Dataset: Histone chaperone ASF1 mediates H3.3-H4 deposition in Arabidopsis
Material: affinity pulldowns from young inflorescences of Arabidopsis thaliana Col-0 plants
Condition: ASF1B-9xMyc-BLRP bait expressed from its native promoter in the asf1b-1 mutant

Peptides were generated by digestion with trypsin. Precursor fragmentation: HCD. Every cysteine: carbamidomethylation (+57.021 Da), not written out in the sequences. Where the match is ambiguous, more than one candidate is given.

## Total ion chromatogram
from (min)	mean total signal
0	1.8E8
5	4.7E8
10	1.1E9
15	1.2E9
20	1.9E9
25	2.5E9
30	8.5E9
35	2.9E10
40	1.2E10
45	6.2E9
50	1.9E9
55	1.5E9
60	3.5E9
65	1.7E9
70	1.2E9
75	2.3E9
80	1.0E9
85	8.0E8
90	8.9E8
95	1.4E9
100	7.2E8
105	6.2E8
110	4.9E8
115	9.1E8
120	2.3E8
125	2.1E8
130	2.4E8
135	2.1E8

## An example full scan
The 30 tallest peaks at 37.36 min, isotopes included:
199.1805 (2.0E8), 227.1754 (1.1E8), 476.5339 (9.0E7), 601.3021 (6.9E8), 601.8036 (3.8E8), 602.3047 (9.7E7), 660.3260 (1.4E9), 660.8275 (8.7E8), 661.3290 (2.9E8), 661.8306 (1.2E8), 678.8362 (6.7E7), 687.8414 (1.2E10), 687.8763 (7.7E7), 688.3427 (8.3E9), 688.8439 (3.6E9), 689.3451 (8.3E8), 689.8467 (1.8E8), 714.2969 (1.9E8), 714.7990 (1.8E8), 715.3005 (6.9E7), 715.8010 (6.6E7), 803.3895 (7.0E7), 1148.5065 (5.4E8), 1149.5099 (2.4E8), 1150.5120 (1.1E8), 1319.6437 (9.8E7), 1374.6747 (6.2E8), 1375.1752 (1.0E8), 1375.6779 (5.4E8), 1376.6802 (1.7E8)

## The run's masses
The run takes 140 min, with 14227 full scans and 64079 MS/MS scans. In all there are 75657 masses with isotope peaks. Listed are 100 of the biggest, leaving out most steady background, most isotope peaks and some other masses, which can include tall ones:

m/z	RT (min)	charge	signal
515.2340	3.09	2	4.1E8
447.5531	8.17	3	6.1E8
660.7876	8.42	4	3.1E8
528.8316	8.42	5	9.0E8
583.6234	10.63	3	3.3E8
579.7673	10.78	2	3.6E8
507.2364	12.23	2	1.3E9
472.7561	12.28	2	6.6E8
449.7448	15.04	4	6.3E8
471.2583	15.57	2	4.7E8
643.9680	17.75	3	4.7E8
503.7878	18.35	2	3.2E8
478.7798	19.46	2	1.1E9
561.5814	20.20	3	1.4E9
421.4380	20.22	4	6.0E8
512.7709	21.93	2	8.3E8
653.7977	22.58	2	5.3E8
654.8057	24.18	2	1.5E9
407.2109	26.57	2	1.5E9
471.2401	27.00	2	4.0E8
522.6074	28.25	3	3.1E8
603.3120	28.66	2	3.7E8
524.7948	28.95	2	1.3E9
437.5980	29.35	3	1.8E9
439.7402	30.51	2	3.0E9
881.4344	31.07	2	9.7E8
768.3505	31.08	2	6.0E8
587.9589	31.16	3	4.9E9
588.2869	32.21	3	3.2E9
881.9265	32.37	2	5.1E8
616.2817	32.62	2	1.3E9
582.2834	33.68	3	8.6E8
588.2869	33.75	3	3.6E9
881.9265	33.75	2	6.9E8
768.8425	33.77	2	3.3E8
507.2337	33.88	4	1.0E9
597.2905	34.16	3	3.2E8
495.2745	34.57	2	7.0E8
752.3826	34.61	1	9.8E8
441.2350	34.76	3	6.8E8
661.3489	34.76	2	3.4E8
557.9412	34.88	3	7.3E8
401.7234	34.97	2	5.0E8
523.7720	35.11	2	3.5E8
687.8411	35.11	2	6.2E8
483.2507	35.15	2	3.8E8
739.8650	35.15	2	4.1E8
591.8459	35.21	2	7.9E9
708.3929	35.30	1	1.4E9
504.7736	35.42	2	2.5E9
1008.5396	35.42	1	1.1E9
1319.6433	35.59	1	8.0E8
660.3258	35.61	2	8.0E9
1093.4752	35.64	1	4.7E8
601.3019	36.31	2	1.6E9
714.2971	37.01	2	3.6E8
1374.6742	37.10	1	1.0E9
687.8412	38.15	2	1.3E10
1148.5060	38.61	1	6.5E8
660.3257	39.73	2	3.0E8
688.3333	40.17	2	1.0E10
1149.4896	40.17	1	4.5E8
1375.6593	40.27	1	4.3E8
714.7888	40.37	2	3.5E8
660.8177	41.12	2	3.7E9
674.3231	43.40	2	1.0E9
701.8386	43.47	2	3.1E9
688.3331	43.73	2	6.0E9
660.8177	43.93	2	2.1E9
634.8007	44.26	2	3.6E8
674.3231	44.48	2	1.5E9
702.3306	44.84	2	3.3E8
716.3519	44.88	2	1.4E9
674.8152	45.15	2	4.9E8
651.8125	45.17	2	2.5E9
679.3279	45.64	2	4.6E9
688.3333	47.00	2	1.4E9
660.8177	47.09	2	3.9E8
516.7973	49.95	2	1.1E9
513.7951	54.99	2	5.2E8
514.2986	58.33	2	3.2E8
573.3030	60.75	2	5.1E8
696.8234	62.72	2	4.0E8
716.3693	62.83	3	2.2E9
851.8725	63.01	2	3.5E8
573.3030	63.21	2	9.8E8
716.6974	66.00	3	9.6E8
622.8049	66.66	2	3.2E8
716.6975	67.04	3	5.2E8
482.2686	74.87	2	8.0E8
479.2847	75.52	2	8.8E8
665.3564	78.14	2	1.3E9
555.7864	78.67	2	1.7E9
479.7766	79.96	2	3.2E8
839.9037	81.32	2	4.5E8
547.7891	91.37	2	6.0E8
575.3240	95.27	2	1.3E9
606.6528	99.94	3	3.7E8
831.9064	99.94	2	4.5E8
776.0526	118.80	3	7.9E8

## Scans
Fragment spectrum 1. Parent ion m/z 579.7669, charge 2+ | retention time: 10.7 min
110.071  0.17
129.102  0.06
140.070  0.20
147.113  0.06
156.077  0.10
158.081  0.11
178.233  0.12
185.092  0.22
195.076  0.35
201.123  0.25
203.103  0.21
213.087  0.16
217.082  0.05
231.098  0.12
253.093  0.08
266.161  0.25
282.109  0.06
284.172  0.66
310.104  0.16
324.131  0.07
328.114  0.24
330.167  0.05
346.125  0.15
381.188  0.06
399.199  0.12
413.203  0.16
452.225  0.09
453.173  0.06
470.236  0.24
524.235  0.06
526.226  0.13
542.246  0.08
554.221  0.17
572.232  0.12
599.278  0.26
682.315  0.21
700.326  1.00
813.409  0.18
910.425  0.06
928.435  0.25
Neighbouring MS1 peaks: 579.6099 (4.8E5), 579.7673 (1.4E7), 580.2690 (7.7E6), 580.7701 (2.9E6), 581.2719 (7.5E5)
Peak assignments:
imm H: 110.071
y1-H2O: 129.102
y1: 147.113
a2: 203.103
b2-H2O: 213.087
TD internal: 217.082
b2: 231.098
DH internal: 253.093
y2-H2O: 266.161
y2: 284.172
ADH internal: 324.131
b3-H2O: 328.114
TDI internal: 330.167
b3: 346.125
y3-H2O: 381.188
y3: 399.199
y4-H2O: 452.225
EADH internal: 453.173
y4: 470.236
b5-H2O: 542.246
y5: 599.278
y6-H2O: 682.315
y6: 700.326
y7: 813.409
y8-H2O: 910.425
y8: 928.435
Call: ETDITEADHK
Chance of being right: 99%
Protein: DEK domain-containing chromatin-associated protein 3 (DEK3, Q9SUA1)

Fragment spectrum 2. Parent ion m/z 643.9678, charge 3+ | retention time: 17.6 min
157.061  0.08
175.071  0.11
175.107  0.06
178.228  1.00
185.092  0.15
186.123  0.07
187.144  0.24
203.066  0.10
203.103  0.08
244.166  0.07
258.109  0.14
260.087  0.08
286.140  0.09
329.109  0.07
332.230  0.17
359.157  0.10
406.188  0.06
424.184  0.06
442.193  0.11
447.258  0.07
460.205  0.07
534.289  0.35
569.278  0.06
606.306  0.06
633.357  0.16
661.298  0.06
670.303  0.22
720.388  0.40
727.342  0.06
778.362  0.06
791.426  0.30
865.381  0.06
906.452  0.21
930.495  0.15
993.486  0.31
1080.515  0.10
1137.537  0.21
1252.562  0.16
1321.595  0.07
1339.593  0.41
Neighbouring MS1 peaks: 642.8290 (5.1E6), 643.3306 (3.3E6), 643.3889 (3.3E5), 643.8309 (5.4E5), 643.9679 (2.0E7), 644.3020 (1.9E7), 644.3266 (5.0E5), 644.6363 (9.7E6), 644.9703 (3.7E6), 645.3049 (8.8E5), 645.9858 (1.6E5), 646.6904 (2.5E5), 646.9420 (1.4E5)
Peak assignments:
b2-H2O: 157.061
b2: 175.071
TT-CO internal: 175.107
TT-H2O internal: 185.092
GK internal: 186.123
SD internal: 203.066
TT internal: 203.103
b3-H2O: 258.109
SDG internal: 260.087
y3: 332.230
b4-H2O: 359.157
y4: 447.258
b5-H2O: 460.205
y5: 534.289
y12(2+): 569.278
y6: 633.357
y14-H2O(2+): 661.298
y14(2+): 670.303
y7: 720.388
y8: 791.426
y9: 906.452
y10: 993.486
y11: 1080.515
y12: 1137.537
y13: 1252.562
y14-H2O: 1321.595
y14: 1339.593
Call: SSTTTISDGSSDASVSDGKK
Chance of being right: 99%
Protein: AT3g56130/F18O21_90 (BLP3, Q93W03)

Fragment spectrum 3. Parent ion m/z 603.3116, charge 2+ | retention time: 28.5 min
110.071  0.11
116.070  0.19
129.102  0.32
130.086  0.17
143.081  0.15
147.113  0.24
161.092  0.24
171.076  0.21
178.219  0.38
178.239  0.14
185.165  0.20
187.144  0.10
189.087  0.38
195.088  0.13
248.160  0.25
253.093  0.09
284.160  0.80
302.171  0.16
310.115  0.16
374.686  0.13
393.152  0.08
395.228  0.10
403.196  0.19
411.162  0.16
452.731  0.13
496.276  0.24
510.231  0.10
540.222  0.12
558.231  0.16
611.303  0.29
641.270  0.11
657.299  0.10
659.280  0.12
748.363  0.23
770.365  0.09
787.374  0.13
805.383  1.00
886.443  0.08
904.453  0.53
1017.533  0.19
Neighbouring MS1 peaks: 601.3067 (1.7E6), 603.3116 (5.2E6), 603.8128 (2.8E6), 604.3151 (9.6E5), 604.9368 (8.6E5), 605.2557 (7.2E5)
Peak assignments:
imm H: 110.071
y1-H2O: 129.102
y1-NH3: 130.086
y1: 147.113
a2: 161.092
b2-H2O: 171.076
b2: 189.087
GH internal: 195.088
y2: 248.160
HD internal: 253.093
b3-H2O: 284.160
b3: 302.171
GHD internal: 310.115
y6(2+): 374.686
y3: 395.228
y7(2+): 403.196
GHDT internal: 411.162
y8(2+): 452.731
y4: 496.276
y5: 611.303
y6: 748.363
y7-H2O: 787.374
y7: 805.383
y8-H2O: 886.443
y8: 904.453
y9: 1017.533
Call: STLVGHDTFTK
Chance of being right: 99%
Protein: Streptavidin (P22629, Streptomyces avidinii), a common contaminant

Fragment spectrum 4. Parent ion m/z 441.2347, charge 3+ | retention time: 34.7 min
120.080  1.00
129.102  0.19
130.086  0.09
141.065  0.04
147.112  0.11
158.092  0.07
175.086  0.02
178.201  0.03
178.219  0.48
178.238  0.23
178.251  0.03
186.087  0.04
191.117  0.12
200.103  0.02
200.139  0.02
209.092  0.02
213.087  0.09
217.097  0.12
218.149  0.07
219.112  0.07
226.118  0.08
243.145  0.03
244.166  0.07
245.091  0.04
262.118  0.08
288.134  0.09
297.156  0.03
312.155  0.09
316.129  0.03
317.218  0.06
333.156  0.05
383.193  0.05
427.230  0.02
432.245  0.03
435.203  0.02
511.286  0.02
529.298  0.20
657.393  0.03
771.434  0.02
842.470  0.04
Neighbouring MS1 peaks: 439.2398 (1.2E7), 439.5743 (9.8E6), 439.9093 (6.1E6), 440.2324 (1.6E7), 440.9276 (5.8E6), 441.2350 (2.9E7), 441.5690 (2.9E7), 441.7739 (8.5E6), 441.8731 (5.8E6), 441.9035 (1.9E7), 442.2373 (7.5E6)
Peak assignments:
imm F: 120.080
y1-H2O: 129.102
y1-NH3: 130.086
y1: 147.112
NA-CO internal: 158.092
NA internal: 186.087
AF-CO internal: 191.117
y2-H2O: 200.139
PD internal: 213.087
y2: 218.149
AF internal: 219.112
NK internal: 243.145
b2-NH3: 245.091
b2: 262.118
PDV internal: 312.155
b3-NH3: 316.129
y3: 317.218
b3: 333.156
PDVA internal: 383.193
y4: 432.245
y5-H2O: 511.286
y5: 529.298
y6: 657.393
y7: 771.434
y8: 842.470
Call: FNAFANKPDVAK
Chance of being right: 99%
Protein: Beta-glucosidase 20 (BGLU20, Q84WV2)

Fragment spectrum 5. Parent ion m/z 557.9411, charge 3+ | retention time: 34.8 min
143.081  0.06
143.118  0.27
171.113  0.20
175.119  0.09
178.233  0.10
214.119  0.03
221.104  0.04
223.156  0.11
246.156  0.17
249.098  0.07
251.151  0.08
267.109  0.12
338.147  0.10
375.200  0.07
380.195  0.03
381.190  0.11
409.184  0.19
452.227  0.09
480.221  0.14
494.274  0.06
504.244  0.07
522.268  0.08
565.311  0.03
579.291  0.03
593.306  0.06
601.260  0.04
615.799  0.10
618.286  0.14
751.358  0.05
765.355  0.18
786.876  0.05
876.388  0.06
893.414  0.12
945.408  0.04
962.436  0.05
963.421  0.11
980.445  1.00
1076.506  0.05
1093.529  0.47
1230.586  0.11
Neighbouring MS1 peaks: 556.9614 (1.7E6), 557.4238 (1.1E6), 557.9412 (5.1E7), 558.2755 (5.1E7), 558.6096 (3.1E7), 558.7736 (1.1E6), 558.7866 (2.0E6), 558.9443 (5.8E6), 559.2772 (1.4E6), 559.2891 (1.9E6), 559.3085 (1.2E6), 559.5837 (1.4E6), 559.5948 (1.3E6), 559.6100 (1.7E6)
Peak assignments:
AA internal: 143.081
a2: 143.118
b2: 171.113
y1: 175.119
AAA internal: 214.119
HI-CO internal: 223.156
y2: 246.156
EH-H2O internal: 249.098
HI internal: 251.151
EH internal: 267.109
AEH internal: 338.147
y3: 375.200
EHI internal: 380.195
AAEH internal: 409.184
y4: 504.244
b6: 579.291
y5-NH3: 601.260
y10(2+): 615.799
y5: 618.286
y13(2+): 751.358
y6: 765.355
y14(2+): 786.876
y7-NH3: 876.388
y7: 893.414
y8-H2O: 962.436
y8-NH3: 963.421
y8: 980.445
y9-NH3: 1076.506
y9: 1093.529
y10: 1230.586
Call: VAAAEHISQFNEEAR
Chance of being right: 99%
Protein: WD-40 repeat-containing protein MSI4 (MSI4, O22607)

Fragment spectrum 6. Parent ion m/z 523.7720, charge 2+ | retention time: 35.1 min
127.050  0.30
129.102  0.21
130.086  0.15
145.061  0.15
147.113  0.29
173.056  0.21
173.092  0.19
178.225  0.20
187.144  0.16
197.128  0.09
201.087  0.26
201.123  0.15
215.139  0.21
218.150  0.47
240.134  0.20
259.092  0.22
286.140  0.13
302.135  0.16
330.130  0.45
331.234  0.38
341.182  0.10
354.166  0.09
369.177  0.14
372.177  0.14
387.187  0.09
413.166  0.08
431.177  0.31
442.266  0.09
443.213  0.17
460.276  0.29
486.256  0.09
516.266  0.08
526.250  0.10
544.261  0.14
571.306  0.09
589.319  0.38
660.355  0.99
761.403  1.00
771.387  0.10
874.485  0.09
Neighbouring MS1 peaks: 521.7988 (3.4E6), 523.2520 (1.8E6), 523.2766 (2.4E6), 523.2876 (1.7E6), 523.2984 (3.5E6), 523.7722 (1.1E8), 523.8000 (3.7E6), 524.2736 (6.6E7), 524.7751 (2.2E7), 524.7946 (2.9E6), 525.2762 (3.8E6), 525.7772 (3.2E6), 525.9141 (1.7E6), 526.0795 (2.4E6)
Peak assignments:
y1-H2O: 129.102
y1-NH3: 130.086
a2: 145.061
y1: 147.113
b2: 173.056
TA internal: 173.092
LT-CO internal: 187.144
LT-H2O internal: 197.128
AE internal: 201.087
y2-NH3: 201.123
LT internal: 215.139
y2: 218.150
EE internal: 259.092
b3: 286.140
TAE internal: 302.135
AEE internal: 330.130
y3: 331.234
EEL-H2O internal: 354.166
b4-H2O: 369.177
EEL internal: 372.177
b4: 387.187
TAEE internal: 431.177
y4-H2O: 442.266
AEEL internal: 443.213
y4: 460.276
y9-H2O(2+): 486.256
y5-H2O: 571.306
y5: 589.319
y6: 660.355
y7: 761.403
y8: 874.485
Call: GDLTAEELAK
Chance of being right: 99%
Protein: H/ACA ribonucleoprotein complex subunit 2-like protein (At5g08180, Q9LEY9)

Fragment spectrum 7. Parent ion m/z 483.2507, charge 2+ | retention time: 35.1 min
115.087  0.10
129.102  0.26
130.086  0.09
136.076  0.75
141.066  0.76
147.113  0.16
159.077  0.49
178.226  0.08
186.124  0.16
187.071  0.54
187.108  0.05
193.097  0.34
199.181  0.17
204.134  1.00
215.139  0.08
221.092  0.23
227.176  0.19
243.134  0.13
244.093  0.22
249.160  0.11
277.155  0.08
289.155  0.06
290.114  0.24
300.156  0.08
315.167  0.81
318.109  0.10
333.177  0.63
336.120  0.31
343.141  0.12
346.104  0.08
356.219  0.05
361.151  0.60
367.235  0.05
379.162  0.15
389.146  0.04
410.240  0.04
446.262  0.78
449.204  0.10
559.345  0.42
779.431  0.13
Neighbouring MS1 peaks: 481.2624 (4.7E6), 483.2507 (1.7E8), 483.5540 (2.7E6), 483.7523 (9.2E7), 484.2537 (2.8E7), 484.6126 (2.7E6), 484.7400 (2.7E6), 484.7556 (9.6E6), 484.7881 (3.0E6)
Peak assignments:
y1-H2O: 129.102
y1-NH3: 130.086
imm Y: 136.076
y1: 147.113
a2: 159.077
y2-H2O: 186.124
b2: 187.071
y2-NH3: 187.108
GY-CO internal: 193.097
IL-CO internal: 199.181
y2: 204.134
LE-CO internal: 215.139
GY internal: 221.092
IL internal: 227.176
LE internal: 243.134
b3: 244.093
YI-CO internal: 249.160
YI internal: 277.155
LEG internal: 300.156
y3-H2O: 315.167
y3: 333.177
DGY internal: 336.120
ILE internal: 356.219
b4-H2O: 389.146
y4: 446.262
DGYI internal: 449.204
y5: 559.345
y7: 779.431
Call: ADGYILEGK
Chance of being right: 99%
Protein: Small ribosomal subunit protein eS8z (RPS8A, Q93VG5) (or a close relative)

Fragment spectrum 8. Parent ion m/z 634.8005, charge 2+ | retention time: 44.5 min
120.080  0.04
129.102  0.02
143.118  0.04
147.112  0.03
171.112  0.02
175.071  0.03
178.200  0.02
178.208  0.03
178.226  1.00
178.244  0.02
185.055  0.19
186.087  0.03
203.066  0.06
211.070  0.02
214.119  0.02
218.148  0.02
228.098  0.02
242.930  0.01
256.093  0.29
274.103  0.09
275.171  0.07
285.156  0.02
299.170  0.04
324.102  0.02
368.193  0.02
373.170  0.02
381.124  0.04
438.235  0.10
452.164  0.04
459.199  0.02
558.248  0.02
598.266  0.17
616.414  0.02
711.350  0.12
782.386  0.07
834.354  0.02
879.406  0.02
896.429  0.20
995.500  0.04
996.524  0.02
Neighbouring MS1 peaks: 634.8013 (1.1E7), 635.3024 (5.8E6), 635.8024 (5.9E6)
Peak assignments:
y1-H2O: 129.102
AV-CO internal: 143.118
y1: 147.112
AV internal: 171.112
a2: 175.071
b2-H2O: 185.055
NA internal: 186.087
b2: 203.066
VN internal: 214.119
y2: 218.148
b3-H2O: 256.093
b3: 274.103
y3: 275.171
AVN internal: 285.156
NAI internal: 299.170
CY internal: 324.102
b4: 373.170
CYG internal: 381.124
y4: 438.235
NAIC internal: 459.199
b6: 558.248
y5: 598.266
y6: 711.350
y7: 782.386
y8-NH3: 879.406
y8: 896.429
y9: 995.500
Call: DSAVNAICYGAK
Chance of being right: 99%
Protein: H/ACA ribonucleoprotein complex subunit 4 (CBF5, Q9LD90)

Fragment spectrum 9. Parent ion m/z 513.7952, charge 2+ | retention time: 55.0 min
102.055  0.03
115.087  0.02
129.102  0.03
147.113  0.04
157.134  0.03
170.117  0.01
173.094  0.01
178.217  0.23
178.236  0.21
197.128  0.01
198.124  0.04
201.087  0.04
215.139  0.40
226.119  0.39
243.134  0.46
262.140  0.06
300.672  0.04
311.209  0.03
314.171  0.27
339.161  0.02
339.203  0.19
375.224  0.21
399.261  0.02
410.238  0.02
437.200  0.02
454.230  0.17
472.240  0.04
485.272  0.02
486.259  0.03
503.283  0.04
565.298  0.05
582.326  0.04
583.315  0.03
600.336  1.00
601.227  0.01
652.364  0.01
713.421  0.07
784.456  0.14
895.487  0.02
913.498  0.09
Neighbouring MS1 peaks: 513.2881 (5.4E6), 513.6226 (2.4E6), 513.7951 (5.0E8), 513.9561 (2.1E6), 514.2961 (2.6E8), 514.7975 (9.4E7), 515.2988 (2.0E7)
Peak assignments:
imm E: 102.055
y1-H2O: 129.102
y1: 147.113
EA-CO internal: 173.094
PQ-CO internal: 198.124
EA internal: 201.087
a2: 215.139
PQ internal: 226.119
b2: 243.134
y2: 262.140
y5(2+): 300.672
b3: 314.171
IPQ internal: 339.203
y3: 375.224
AIPQ internal: 410.238
PQID internal: 454.230
y4-H2O: 485.272
y4-NH3: 486.259
y4: 503.283
y5-H2O: 582.326
y5-NH3: 583.315
y5: 600.336
b6: 652.364
y6: 713.421
y7: 784.456
y8-H2O: 895.487
y8: 913.498
Call: IEAIPQIDK
Chance of being right: 99%
Protein: Glutathione S-transferase class-mu 26 kDa isozyme (P08515, Schistosoma japonicum)

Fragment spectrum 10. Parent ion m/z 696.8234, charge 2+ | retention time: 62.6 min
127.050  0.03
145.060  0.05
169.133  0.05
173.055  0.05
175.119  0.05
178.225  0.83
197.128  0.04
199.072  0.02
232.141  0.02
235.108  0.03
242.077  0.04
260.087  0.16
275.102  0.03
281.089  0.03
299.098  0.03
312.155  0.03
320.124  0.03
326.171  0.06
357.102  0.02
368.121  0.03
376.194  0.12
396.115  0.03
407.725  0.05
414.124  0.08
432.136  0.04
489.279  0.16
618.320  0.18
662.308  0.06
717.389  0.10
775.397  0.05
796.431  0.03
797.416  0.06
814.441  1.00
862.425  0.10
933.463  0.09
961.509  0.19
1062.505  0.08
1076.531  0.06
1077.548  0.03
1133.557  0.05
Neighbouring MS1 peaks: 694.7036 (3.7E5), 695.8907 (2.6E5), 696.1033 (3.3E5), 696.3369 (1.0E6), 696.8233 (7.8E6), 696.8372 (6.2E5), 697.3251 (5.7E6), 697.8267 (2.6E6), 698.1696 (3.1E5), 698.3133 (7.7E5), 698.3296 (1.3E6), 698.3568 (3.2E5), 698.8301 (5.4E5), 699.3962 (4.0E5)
Peak assignments:
a2: 145.060
PV-CO internal: 169.133
b2: 173.055
y1: 175.119
PV internal: 197.128
b3-H2O: 242.077
b3: 260.087
b4-H2O: 299.098
GDF internal: 320.124
PVE internal: 326.171
y3: 376.194
y7(2+): 407.725
b5-H2O: 414.124
b5: 432.136
y4: 489.279
y5: 618.320
y6: 717.389
y7-H2O: 796.431
y7-NH3: 797.416
y7: 814.441
y8: 961.509
y9: 1076.531
y10: 1133.557
Call: GDSGDFPVEISNR
Chance of being right: 99%
Protein: Protein HIRA (HIRA, Q9LXN4)

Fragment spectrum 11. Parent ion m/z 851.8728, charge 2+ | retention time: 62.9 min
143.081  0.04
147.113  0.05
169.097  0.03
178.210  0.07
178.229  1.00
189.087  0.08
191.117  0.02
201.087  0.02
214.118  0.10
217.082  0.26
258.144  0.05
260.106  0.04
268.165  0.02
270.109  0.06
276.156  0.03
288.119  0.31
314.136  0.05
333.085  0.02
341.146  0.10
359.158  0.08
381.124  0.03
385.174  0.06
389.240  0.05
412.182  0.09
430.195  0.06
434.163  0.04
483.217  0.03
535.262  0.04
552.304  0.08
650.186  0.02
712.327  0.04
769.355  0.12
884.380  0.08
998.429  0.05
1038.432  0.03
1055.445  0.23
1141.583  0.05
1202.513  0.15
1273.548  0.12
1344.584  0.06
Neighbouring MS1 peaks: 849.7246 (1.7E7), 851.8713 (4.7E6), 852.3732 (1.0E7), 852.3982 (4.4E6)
Peak assignments:
AA internal: 143.081
y1: 147.113
a2: 189.087
EA internal: 201.087
AAA internal: 214.118
b2: 217.082
y2-H2O: 258.144
b3-H2O: 270.109
y2: 276.156
b3: 288.119
DGC internal: 333.085
b4-H2O: 341.146
b4: 359.158
GCY internal: 381.124
y3: 389.240
b5-H2O: 412.182
b5: 430.195
b6-H2O: 483.217
y4: 552.304
y5: 712.327
y6: 769.355
y7: 884.380
y8: 998.429
y9-NH3: 1038.432
y9: 1055.445
y10: 1202.513
y11: 1273.548
y12: 1344.584
Call: SEAAAAFGNDGCYLEK
Chance of being right: 99%
Protein: Biotin carboxylase, chloroplastic (CAC2, O04983)

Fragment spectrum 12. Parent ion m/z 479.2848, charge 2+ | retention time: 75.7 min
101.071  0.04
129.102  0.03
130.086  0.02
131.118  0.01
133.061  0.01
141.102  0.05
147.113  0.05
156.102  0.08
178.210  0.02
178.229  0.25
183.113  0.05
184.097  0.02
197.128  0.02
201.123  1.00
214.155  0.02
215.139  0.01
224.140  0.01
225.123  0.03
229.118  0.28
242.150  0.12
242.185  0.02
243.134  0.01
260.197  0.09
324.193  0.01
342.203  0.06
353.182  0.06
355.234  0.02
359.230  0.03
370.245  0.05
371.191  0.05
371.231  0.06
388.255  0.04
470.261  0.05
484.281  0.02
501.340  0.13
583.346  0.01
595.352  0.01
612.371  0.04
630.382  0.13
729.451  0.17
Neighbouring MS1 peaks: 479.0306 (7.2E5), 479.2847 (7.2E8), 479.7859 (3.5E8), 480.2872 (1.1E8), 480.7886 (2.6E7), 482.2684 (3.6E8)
Peak assignments:
imm Q: 101.071
y1-H2O: 129.102
y1-NH3: 130.086
y1: 147.113
a2: 201.123
LQ-CO internal: 214.155
EL-CO internal: 215.139
EL-H2O internal: 225.123
b2: 229.118
LQ internal: 242.150
y2-H2O: 242.185
EL internal: 243.134
y2: 260.197
IVE-H2O internal: 324.193
IVE internal: 342.203
ELQ-H2O internal: 353.182
LQL internal: 355.234
y3-H2O: 370.245
ELQ internal: 371.191
y3-NH3: 371.231
y3: 388.255
VELQ internal: 470.261
y4: 501.340
y5-H2O: 612.371
y5: 630.382
y6: 729.451
Call: DIVELQLK
Chance of being right: 99%
Protein: Biotin carboxyl carrier protein of acetyl-CoA carboxylase 1, chloroplastic (BCCP1, Q42533)

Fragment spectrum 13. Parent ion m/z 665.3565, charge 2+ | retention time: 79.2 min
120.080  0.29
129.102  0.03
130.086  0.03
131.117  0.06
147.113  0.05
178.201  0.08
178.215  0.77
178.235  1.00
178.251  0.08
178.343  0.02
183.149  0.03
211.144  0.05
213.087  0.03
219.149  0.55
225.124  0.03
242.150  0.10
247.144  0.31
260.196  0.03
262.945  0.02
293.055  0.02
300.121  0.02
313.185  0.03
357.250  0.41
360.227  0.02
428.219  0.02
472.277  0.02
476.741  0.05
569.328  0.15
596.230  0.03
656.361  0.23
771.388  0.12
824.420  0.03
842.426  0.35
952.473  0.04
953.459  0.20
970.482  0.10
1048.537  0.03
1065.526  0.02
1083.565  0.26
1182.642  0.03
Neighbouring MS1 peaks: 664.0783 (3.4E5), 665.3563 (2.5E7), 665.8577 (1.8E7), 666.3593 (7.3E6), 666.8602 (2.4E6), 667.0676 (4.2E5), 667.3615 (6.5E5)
Peak assignments:
imm F: 120.080
y1-H2O: 129.102
y1-NH3: 130.086
y1: 147.113
PL-CO internal: 183.149
PL internal: 211.144
PD internal: 213.087
a2: 219.149
LQ internal: 242.150
b2: 247.144
y2: 260.196
DSP internal: 300.121
LQA internal: 313.185
y3: 357.250
b3: 360.227
y4: 472.277
y9-H2O(2+): 476.741
y5: 569.328
y6: 656.361
y7: 771.388
y8-H2O: 824.420
y8: 842.426
y9-H2O: 952.473
y9-NH3: 953.459
y9: 970.482
y10: 1083.565
y11: 1182.642
Call: FVLQADSPDPLK
Chance of being right: 99%
Protein: Histone chaperone ASF1B (ASF1B, Q9LS09)

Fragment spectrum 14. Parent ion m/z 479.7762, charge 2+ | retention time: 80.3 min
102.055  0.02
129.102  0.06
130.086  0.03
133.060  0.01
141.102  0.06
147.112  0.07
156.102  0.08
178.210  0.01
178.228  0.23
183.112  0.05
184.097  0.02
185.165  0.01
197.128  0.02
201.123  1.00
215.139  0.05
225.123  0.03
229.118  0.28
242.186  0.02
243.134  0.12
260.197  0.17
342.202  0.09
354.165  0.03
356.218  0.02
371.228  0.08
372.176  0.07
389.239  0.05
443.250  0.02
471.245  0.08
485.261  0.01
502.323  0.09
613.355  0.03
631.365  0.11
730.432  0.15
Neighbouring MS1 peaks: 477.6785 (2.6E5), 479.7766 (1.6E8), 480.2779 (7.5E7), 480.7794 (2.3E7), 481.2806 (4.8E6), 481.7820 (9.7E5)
Peak assignments:
imm E: 102.055
y1-H2O: 129.102
y1-NH3: 130.086
y1: 147.112
a2: 201.123
EL-CO internal: 215.139
EL-H2O internal: 225.123
b2: 229.118
y2-H2O: 242.186
EL internal: 243.134
y2: 260.197
IVE internal: 342.202
ELE-H2O internal: 354.165
LEL internal: 356.218
y3-H2O: 371.228
ELE internal: 372.176
y3: 389.239
VELE internal: 471.245
ELEL internal: 485.261
y4: 502.323
y5-H2O: 613.355
y5: 631.365
y6: 730.432
Call: DIVELELK
Chance of being right: 99%
Protein: Biotin carboxyl carrier protein of acetyl-CoA carboxylase 2, chloroplastic (BCCP2, Q9LLC1)

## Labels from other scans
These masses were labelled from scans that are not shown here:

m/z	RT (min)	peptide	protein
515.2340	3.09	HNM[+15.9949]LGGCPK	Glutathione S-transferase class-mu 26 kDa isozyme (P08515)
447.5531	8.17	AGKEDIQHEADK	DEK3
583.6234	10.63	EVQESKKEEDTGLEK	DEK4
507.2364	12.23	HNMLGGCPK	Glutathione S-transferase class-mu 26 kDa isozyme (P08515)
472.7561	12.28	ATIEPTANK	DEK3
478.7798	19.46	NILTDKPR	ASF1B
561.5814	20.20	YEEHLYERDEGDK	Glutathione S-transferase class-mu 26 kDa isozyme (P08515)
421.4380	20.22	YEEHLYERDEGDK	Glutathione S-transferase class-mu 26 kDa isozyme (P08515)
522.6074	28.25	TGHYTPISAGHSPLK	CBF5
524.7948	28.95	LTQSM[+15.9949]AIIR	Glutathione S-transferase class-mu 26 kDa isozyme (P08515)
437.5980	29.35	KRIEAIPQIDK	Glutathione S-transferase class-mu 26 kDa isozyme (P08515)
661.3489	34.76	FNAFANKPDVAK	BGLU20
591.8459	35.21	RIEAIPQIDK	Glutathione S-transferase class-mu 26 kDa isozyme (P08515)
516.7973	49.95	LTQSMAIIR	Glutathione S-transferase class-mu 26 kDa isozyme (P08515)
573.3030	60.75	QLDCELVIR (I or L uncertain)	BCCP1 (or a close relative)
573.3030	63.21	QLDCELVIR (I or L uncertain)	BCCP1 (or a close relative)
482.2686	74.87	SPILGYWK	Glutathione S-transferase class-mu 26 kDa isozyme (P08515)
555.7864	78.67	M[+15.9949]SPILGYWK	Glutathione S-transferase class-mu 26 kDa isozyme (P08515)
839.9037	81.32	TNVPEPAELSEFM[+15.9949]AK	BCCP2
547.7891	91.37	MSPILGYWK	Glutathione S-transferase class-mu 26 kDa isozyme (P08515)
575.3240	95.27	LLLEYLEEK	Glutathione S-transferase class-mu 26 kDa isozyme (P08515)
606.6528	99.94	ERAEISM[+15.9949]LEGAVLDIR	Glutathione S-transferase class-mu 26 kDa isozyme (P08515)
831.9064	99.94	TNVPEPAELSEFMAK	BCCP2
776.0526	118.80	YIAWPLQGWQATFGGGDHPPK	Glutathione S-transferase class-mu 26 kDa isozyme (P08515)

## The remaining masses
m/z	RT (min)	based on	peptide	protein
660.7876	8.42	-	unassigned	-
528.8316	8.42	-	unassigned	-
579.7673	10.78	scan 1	ETDITEADHK	DEK3
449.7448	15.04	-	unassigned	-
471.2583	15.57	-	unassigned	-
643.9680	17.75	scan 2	SSTTTISDGSSDASVSDGKK	BLP3
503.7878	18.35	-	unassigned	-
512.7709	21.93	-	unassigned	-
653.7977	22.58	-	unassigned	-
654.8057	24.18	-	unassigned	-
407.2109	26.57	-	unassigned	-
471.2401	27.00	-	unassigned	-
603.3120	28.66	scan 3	STLVGHDTFTK	Streptavidin (P22629) of Streptomyces avidinii, a contaminant
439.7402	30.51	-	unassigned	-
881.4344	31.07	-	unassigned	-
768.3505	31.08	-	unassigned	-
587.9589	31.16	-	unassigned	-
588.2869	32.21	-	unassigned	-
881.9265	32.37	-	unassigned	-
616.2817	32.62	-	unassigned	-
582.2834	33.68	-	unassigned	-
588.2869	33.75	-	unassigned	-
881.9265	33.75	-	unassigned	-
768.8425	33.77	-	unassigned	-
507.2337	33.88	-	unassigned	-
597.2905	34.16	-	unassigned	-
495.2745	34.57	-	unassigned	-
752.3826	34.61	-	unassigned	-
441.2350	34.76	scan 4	FNAFANKPDVAK	BGLU20
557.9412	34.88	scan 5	VAAAEHISQFNEEAR	MSI4
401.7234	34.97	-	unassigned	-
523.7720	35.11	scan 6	GDLTAEELAK	At5g08180
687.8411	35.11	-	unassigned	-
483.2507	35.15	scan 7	ADGYILEGK	RPS8A (or a close relative)
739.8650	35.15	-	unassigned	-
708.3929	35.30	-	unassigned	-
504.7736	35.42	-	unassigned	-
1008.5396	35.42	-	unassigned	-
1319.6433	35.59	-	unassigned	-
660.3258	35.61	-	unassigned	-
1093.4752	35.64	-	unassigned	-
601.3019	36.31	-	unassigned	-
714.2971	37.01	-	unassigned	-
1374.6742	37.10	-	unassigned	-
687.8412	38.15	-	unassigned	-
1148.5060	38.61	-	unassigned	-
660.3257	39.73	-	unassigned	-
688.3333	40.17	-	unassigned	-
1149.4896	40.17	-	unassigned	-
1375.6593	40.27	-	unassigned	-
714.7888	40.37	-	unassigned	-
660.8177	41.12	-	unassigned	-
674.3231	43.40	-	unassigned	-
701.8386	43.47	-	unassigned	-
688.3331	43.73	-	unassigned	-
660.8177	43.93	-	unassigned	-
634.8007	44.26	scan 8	DSAVNAICYGAK	CBF5
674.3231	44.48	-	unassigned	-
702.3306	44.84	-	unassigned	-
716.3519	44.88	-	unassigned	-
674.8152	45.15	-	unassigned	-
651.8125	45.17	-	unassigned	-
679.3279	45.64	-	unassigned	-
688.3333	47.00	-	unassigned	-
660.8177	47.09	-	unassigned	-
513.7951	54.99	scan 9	IEAIPQIDK	Glutathione S-transferase class-mu 26 kDa isozyme (P08515)
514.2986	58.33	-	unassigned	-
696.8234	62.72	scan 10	GDSGDFPVEISNR	HIRA
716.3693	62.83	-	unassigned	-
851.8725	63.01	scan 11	SEAAAAFGNDGCYLEK	CAC2
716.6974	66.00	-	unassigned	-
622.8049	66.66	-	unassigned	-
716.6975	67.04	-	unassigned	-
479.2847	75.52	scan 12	DIVELQLK	BCCP1
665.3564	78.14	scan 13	FVLQADSPDPLK	ASF1B
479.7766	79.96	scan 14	DIVELELK	BCCP2

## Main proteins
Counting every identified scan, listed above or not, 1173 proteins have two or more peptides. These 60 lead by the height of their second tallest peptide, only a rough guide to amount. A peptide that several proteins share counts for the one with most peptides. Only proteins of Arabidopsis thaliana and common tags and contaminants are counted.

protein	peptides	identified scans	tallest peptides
Glutathione S-transferase class-mu 26 kDa isozyme (P08515, Schistosoma japonicum)	55	851	7.9E9 1.8E9 1.7E9
Histone chaperone ASF1B (ASF1B, Q9LS09)	16	121	1.3E9 1.1E9 1.3E8
Biotin carboxyl carrier protein of acetyl-CoA carboxylase 1, chloroplastic (BCCP1, Q42533)	21	65	9.8E8 8.8E8 1.6E8
DEK domain-containing chromatin-associated protein 3 (DEK3, Q9SUA1)	93	353	6.6E8 6.1E8 3.6E8
AT3g56130/F18O21_90 (BLP3, Q93W03)	44	178	4.7E8 4.7E8 1.6E8
Biotin carboxyl carrier protein of acetyl-CoA carboxylase 2, chloroplastic (BCCP2, Q9LLC1)	15	91	4.5E8 3.2E8 4.6E7
H/ACA ribonucleoprotein complex subunit 4 (CBF5, Q9LD90)	70	246	3.6E8 3.1E8 2.2E8
DEK domain-containing chromatin-associated protein 4 (DEK4, F4K4Y5)	60	146	3.3E8 2.9E8 2.7E8
Protein HIRA (HIRA, Q9LXN4)	116	338	4.0E8 2.7E8 2.6E8
Nucleolar protein 56 (At1g56110, A0A178WNA8)	58	162	3.0E8 2.6E8 2.2E8
Beta-glucosidase 20 (BGLU20, Q84WV2)	20	88	6.8E8 2.4E8 1.2E8
Biotin carboxylase, chloroplastic (CAC2, O04983)	47	191	3.5E8 2.3E8 2.1E8
Elongation factor 1-alpha 1 (A1, P0DH99)	42	89	2.5E8 2.3E8 1.9E8
Ribosomal protein L7Ae/L30e/S12e/Gadd45 family protein (At5g20160, F4K455)	13	47	2.5E8 2.3E8 2.2E8
Keratin, type II cytoskeletal 1 (KRT1, P04264, Homo sapiens), a common contaminant	52	138	2.6E8 2.2E8 1.7E8
rRNA 2'-O-methyltransferase fibrillarin 1 (FIB1, Q9FEF8)	42	120	2.4E8 2.2E8 2.2E8
Acetyl-CoA carboxylase 1 (ACC1, Q38970)	159	399	2.5E8 2.1E8 2.1E8
Heat shock 70 kDa protein 1 (HSP70-1, P22953)	39	113	2.6E8 2.1E8 1.6E8
Small ribosomal subunit protein eS8z (RPS8A, Q93VG5)	34	81	3.8E8 2.0E8 1.9E8
Is a member of the PF|00364 Biotin-requiring enzymes family (BLP1, Q8VZ68)	47	141	1.9E8 1.9E8 1.8E8
Streptavidin (P22629, Streptomyces avidinii), a common contaminant	19	46	3.7E8 1.9E8 4.7E7
Probable nucleolar protein 5-2 (NOP5-2, Q9MAB3)	39	118	2.0E8 1.8E8 1.7E8
DEK domain-containing chromatin-associated protein 1 (DEK1, Q9SMM8)	29	40	2.4E8 1.8E8 1.6E8
Ubinuclein-1 (UBN1, Q8RX78)	45	100	1.8E8 1.7E8 1.7E8
Ubiquitin-ribosomal protein eS31y fusion protein (RPS27AB, P59232) (or a close relative)	11	56	8.3E8 1.7E8 2.3E7
PWWP domain-containing protein 3 (PDP3, Q9FNE4)	68	179	1.9E8 1.6E8 1.4E8
Small ribosomal subunit protein eS7z (RPS7A, Q9C514)	22	71	1.6E8 1.5E8 8.7E7
H/ACA ribonucleoprotein complex subunit 3-like protein (At2g20490, Q93XX8)	9	37	1.7E8 1.5E8 5.0E7
Nucleolin 1 (NUCL1, Q9FVQ1)	29	50	2.7E8 1.4E8 1.3E8
Large ribosomal subunit protein eL6x (RPL6C, Q9C9C5)	23	41	1.9E8 1.4E8 1.0E8
WD-40 repeat-containing protein MSI4 (MSI4, O22607)	35	138	7.3E8 1.3E8 1.2E8
Keratin, type I cytoskeletal 10 (KRT10, P13645, Homo sapiens), a common contaminant	28	66	1.6E8 1.3E8 1.2E8
Protease Do-like 9 (DEGP9, Q9FL12)	39	107	2.1E8 1.2E8 1.0E8
Myrosinase 2 (TGG2, Q9C5C2)	35	85	1.8E8 1.2E8 6.1E7
Putative H/ACA ribonucleoprotein complex subunit 1-like protein 1 (At3g03920, Q8VZT0)	7	49	1.6E8 1.1E8 6.2E7
H/ACA ribonucleoprotein complex subunit 2-like protein (At5g08180, Q9LEY9)	18	45	3.5E8 1.1E8 6.7E7
Methylcrotonoyl-CoA carboxylase subunit alpha, mitochondrial (MCCA, Q42523)	72	163	2.0E8 1.0E8 7.6E7
Protease 1 (P15636, Achromobacter lyticus), a common contaminant	9	28	1.0E8 1.0E8 4.6E7
Small ribosomal subunit protein eS6y (RPS6B, P51430)	21	40	2.3E8 9.8E7 9.0E7
Large ribosomal subunit protein eL32z (RPL32A, P49211)	20	37	1.8E8 9.5E7 2.6E7
Probable nucleolar protein 5-1 (NOP5-1, O04658)	22	54	8.2E7 7.8E7 5.5E7
Keratin, type I cytoskeletal 9 (KRT9, P35527, Homo sapiens), a common contaminant	31	75	1.7E8 7.4E7 6.3E7
Small ribosomal subunit protein eS7x (RPS7C, Q8LD03)	22	55	1.9E8 7.3E7 5.9E7
Peptidyl-prolyl cis-trans isomerase FKBP53 (FKBP53, Q93ZG9)	16	46	7.7E7 7.1E7 3.0E7
Large ribosomal subunit protein eL36x (RPL36C, Q9LZ57)	6	9	1.1E8 7.1E7 1.4E7
Heat shock 70 kDa protein BIP2 (BIP2, Q39043)	35	64	1.1E8 6.5E7 5.6E7
Ribosome biogenesis protein BOP1 homolog (BOP1, F4IH25)	34	63	8.0E7 6.4E7 5.9E7
Large ribosomal subunit protein uL23z (RPL23AA, Q8LD46) (or a close relative)	18	33	2.2E8 6.4E7 5.8E7
Keratin, type II cytoskeletal 2 epidermal (KRT2, P35908, Homo sapiens), a common contaminant	40	54	6.4E7 6.1E7 5.6E7
Small ribosomal subunit protein eS25x (RPS25D, Q8GYL5) (or a close relative)	8	11	6.1E7 5.9E7 9.4E6
Small ribosomal subunit protein uS5c (rps5, P93014)	22	37	2.0E8 5.8E7 3.9E7
Small ribosomal subunit protein uS15y (RPS13B, P59224)	12	21	6.7E7 5.8E7 3.2E7
Nucleolar GTP-binding protein 1 (At1g50920, Q9C6I8)	25	32	5.7E7 5.6E7 3.0E7
Large ribosomal subunit protein eL32y (RPL32B, Q9FHG2)	5	5	5.9E7 5.6E7 2.8E6
Nucleolar protein (At1g63810, Q0WVM5)	51	91	6.1E7 5.4E7 3.6E7
Uncharacterized protein (At1g29320, A0A178WI54)	21	39	5.9E7 5.3E7 4.5E7
F18K10.11 protein (F18K10.11, Q9LPP3)	8	11	8.0E7 5.3E7 3.7E6
GLABROUS1 enhancer-binding protein-like 3 (GPL3, Q9SJM4)	14	19	5.3E7 5.2E7 4.6E7
Eukaryotic translation initiation factor 5B (AT9943_LOCUS5686, A0A7G2E3E1)	41	57	6.6E7 5.0E7 5.0E7
DEAD-box ATP-dependent RNA helicase 32 (RH32, Q9FFT9)	23	45	1.1E8 5.0E7 4.6E7

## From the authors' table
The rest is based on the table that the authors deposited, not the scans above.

ASF1B-associated proteins purified from Arabidopsis thaliana inflorescences

ASF1 is a histone chaperone that binds H3–H4 dimers and, in yeast and animals, hands them either to CAF-1 for replication-coupled H3.1 deposition or to the HIRA complex for replication-independent H3.3 deposition. Arabidopsis has two redundant ASF1 genes. The study found that, unlike in yeast and animals, Arabidopsis ASF1 proteins associate with the HIRA complex, with no evidence of interaction with CAF-1. Here, ASF1B fused to a 9xMyc tag and a biotinylation peptide was expressed from its own promoter in an asf1b mutant and purified from young inflorescences. Untagged Col-0 inflorescences went through the same purification as the background control.

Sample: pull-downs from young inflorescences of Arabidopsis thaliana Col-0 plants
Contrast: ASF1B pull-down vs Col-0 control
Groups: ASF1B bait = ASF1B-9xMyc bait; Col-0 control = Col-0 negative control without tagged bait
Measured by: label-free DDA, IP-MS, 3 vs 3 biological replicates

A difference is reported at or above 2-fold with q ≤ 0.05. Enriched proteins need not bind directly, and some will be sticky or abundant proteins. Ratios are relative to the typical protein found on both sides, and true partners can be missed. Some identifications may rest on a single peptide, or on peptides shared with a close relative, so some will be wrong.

Of 2951 proteins compared, 6 were enriched.

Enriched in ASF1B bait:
gene_name	protein_name	fold	q
ASF1B	Histone chaperone ASF1B	120×	0.0003
UBN1	Ubinuclein-1	46×	0.0009

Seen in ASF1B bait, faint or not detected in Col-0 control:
gene	name	replicates_detected
HIRA	Protein HIRA	3/3
CABIN1	Calcineurin-binding protein 1	3/3
TOUSLED	Serine/threonine-protein kinase TOUSLED	3/3
UBN2	Ubinuclein-2	3/3

Besides the bait, the enriched proteins include the core HIRA complex (HIRA, UBN1, UBN2 and CABIN1) and the TOUSLED kinase, which in other organisms phosphorylates ASF1. No CAF-1 subunit (FAS1, FAS2 or MSI1) is among the enriched proteins. This fits a plant ASF1 that works with the HIRA pathway rather than CAF-1.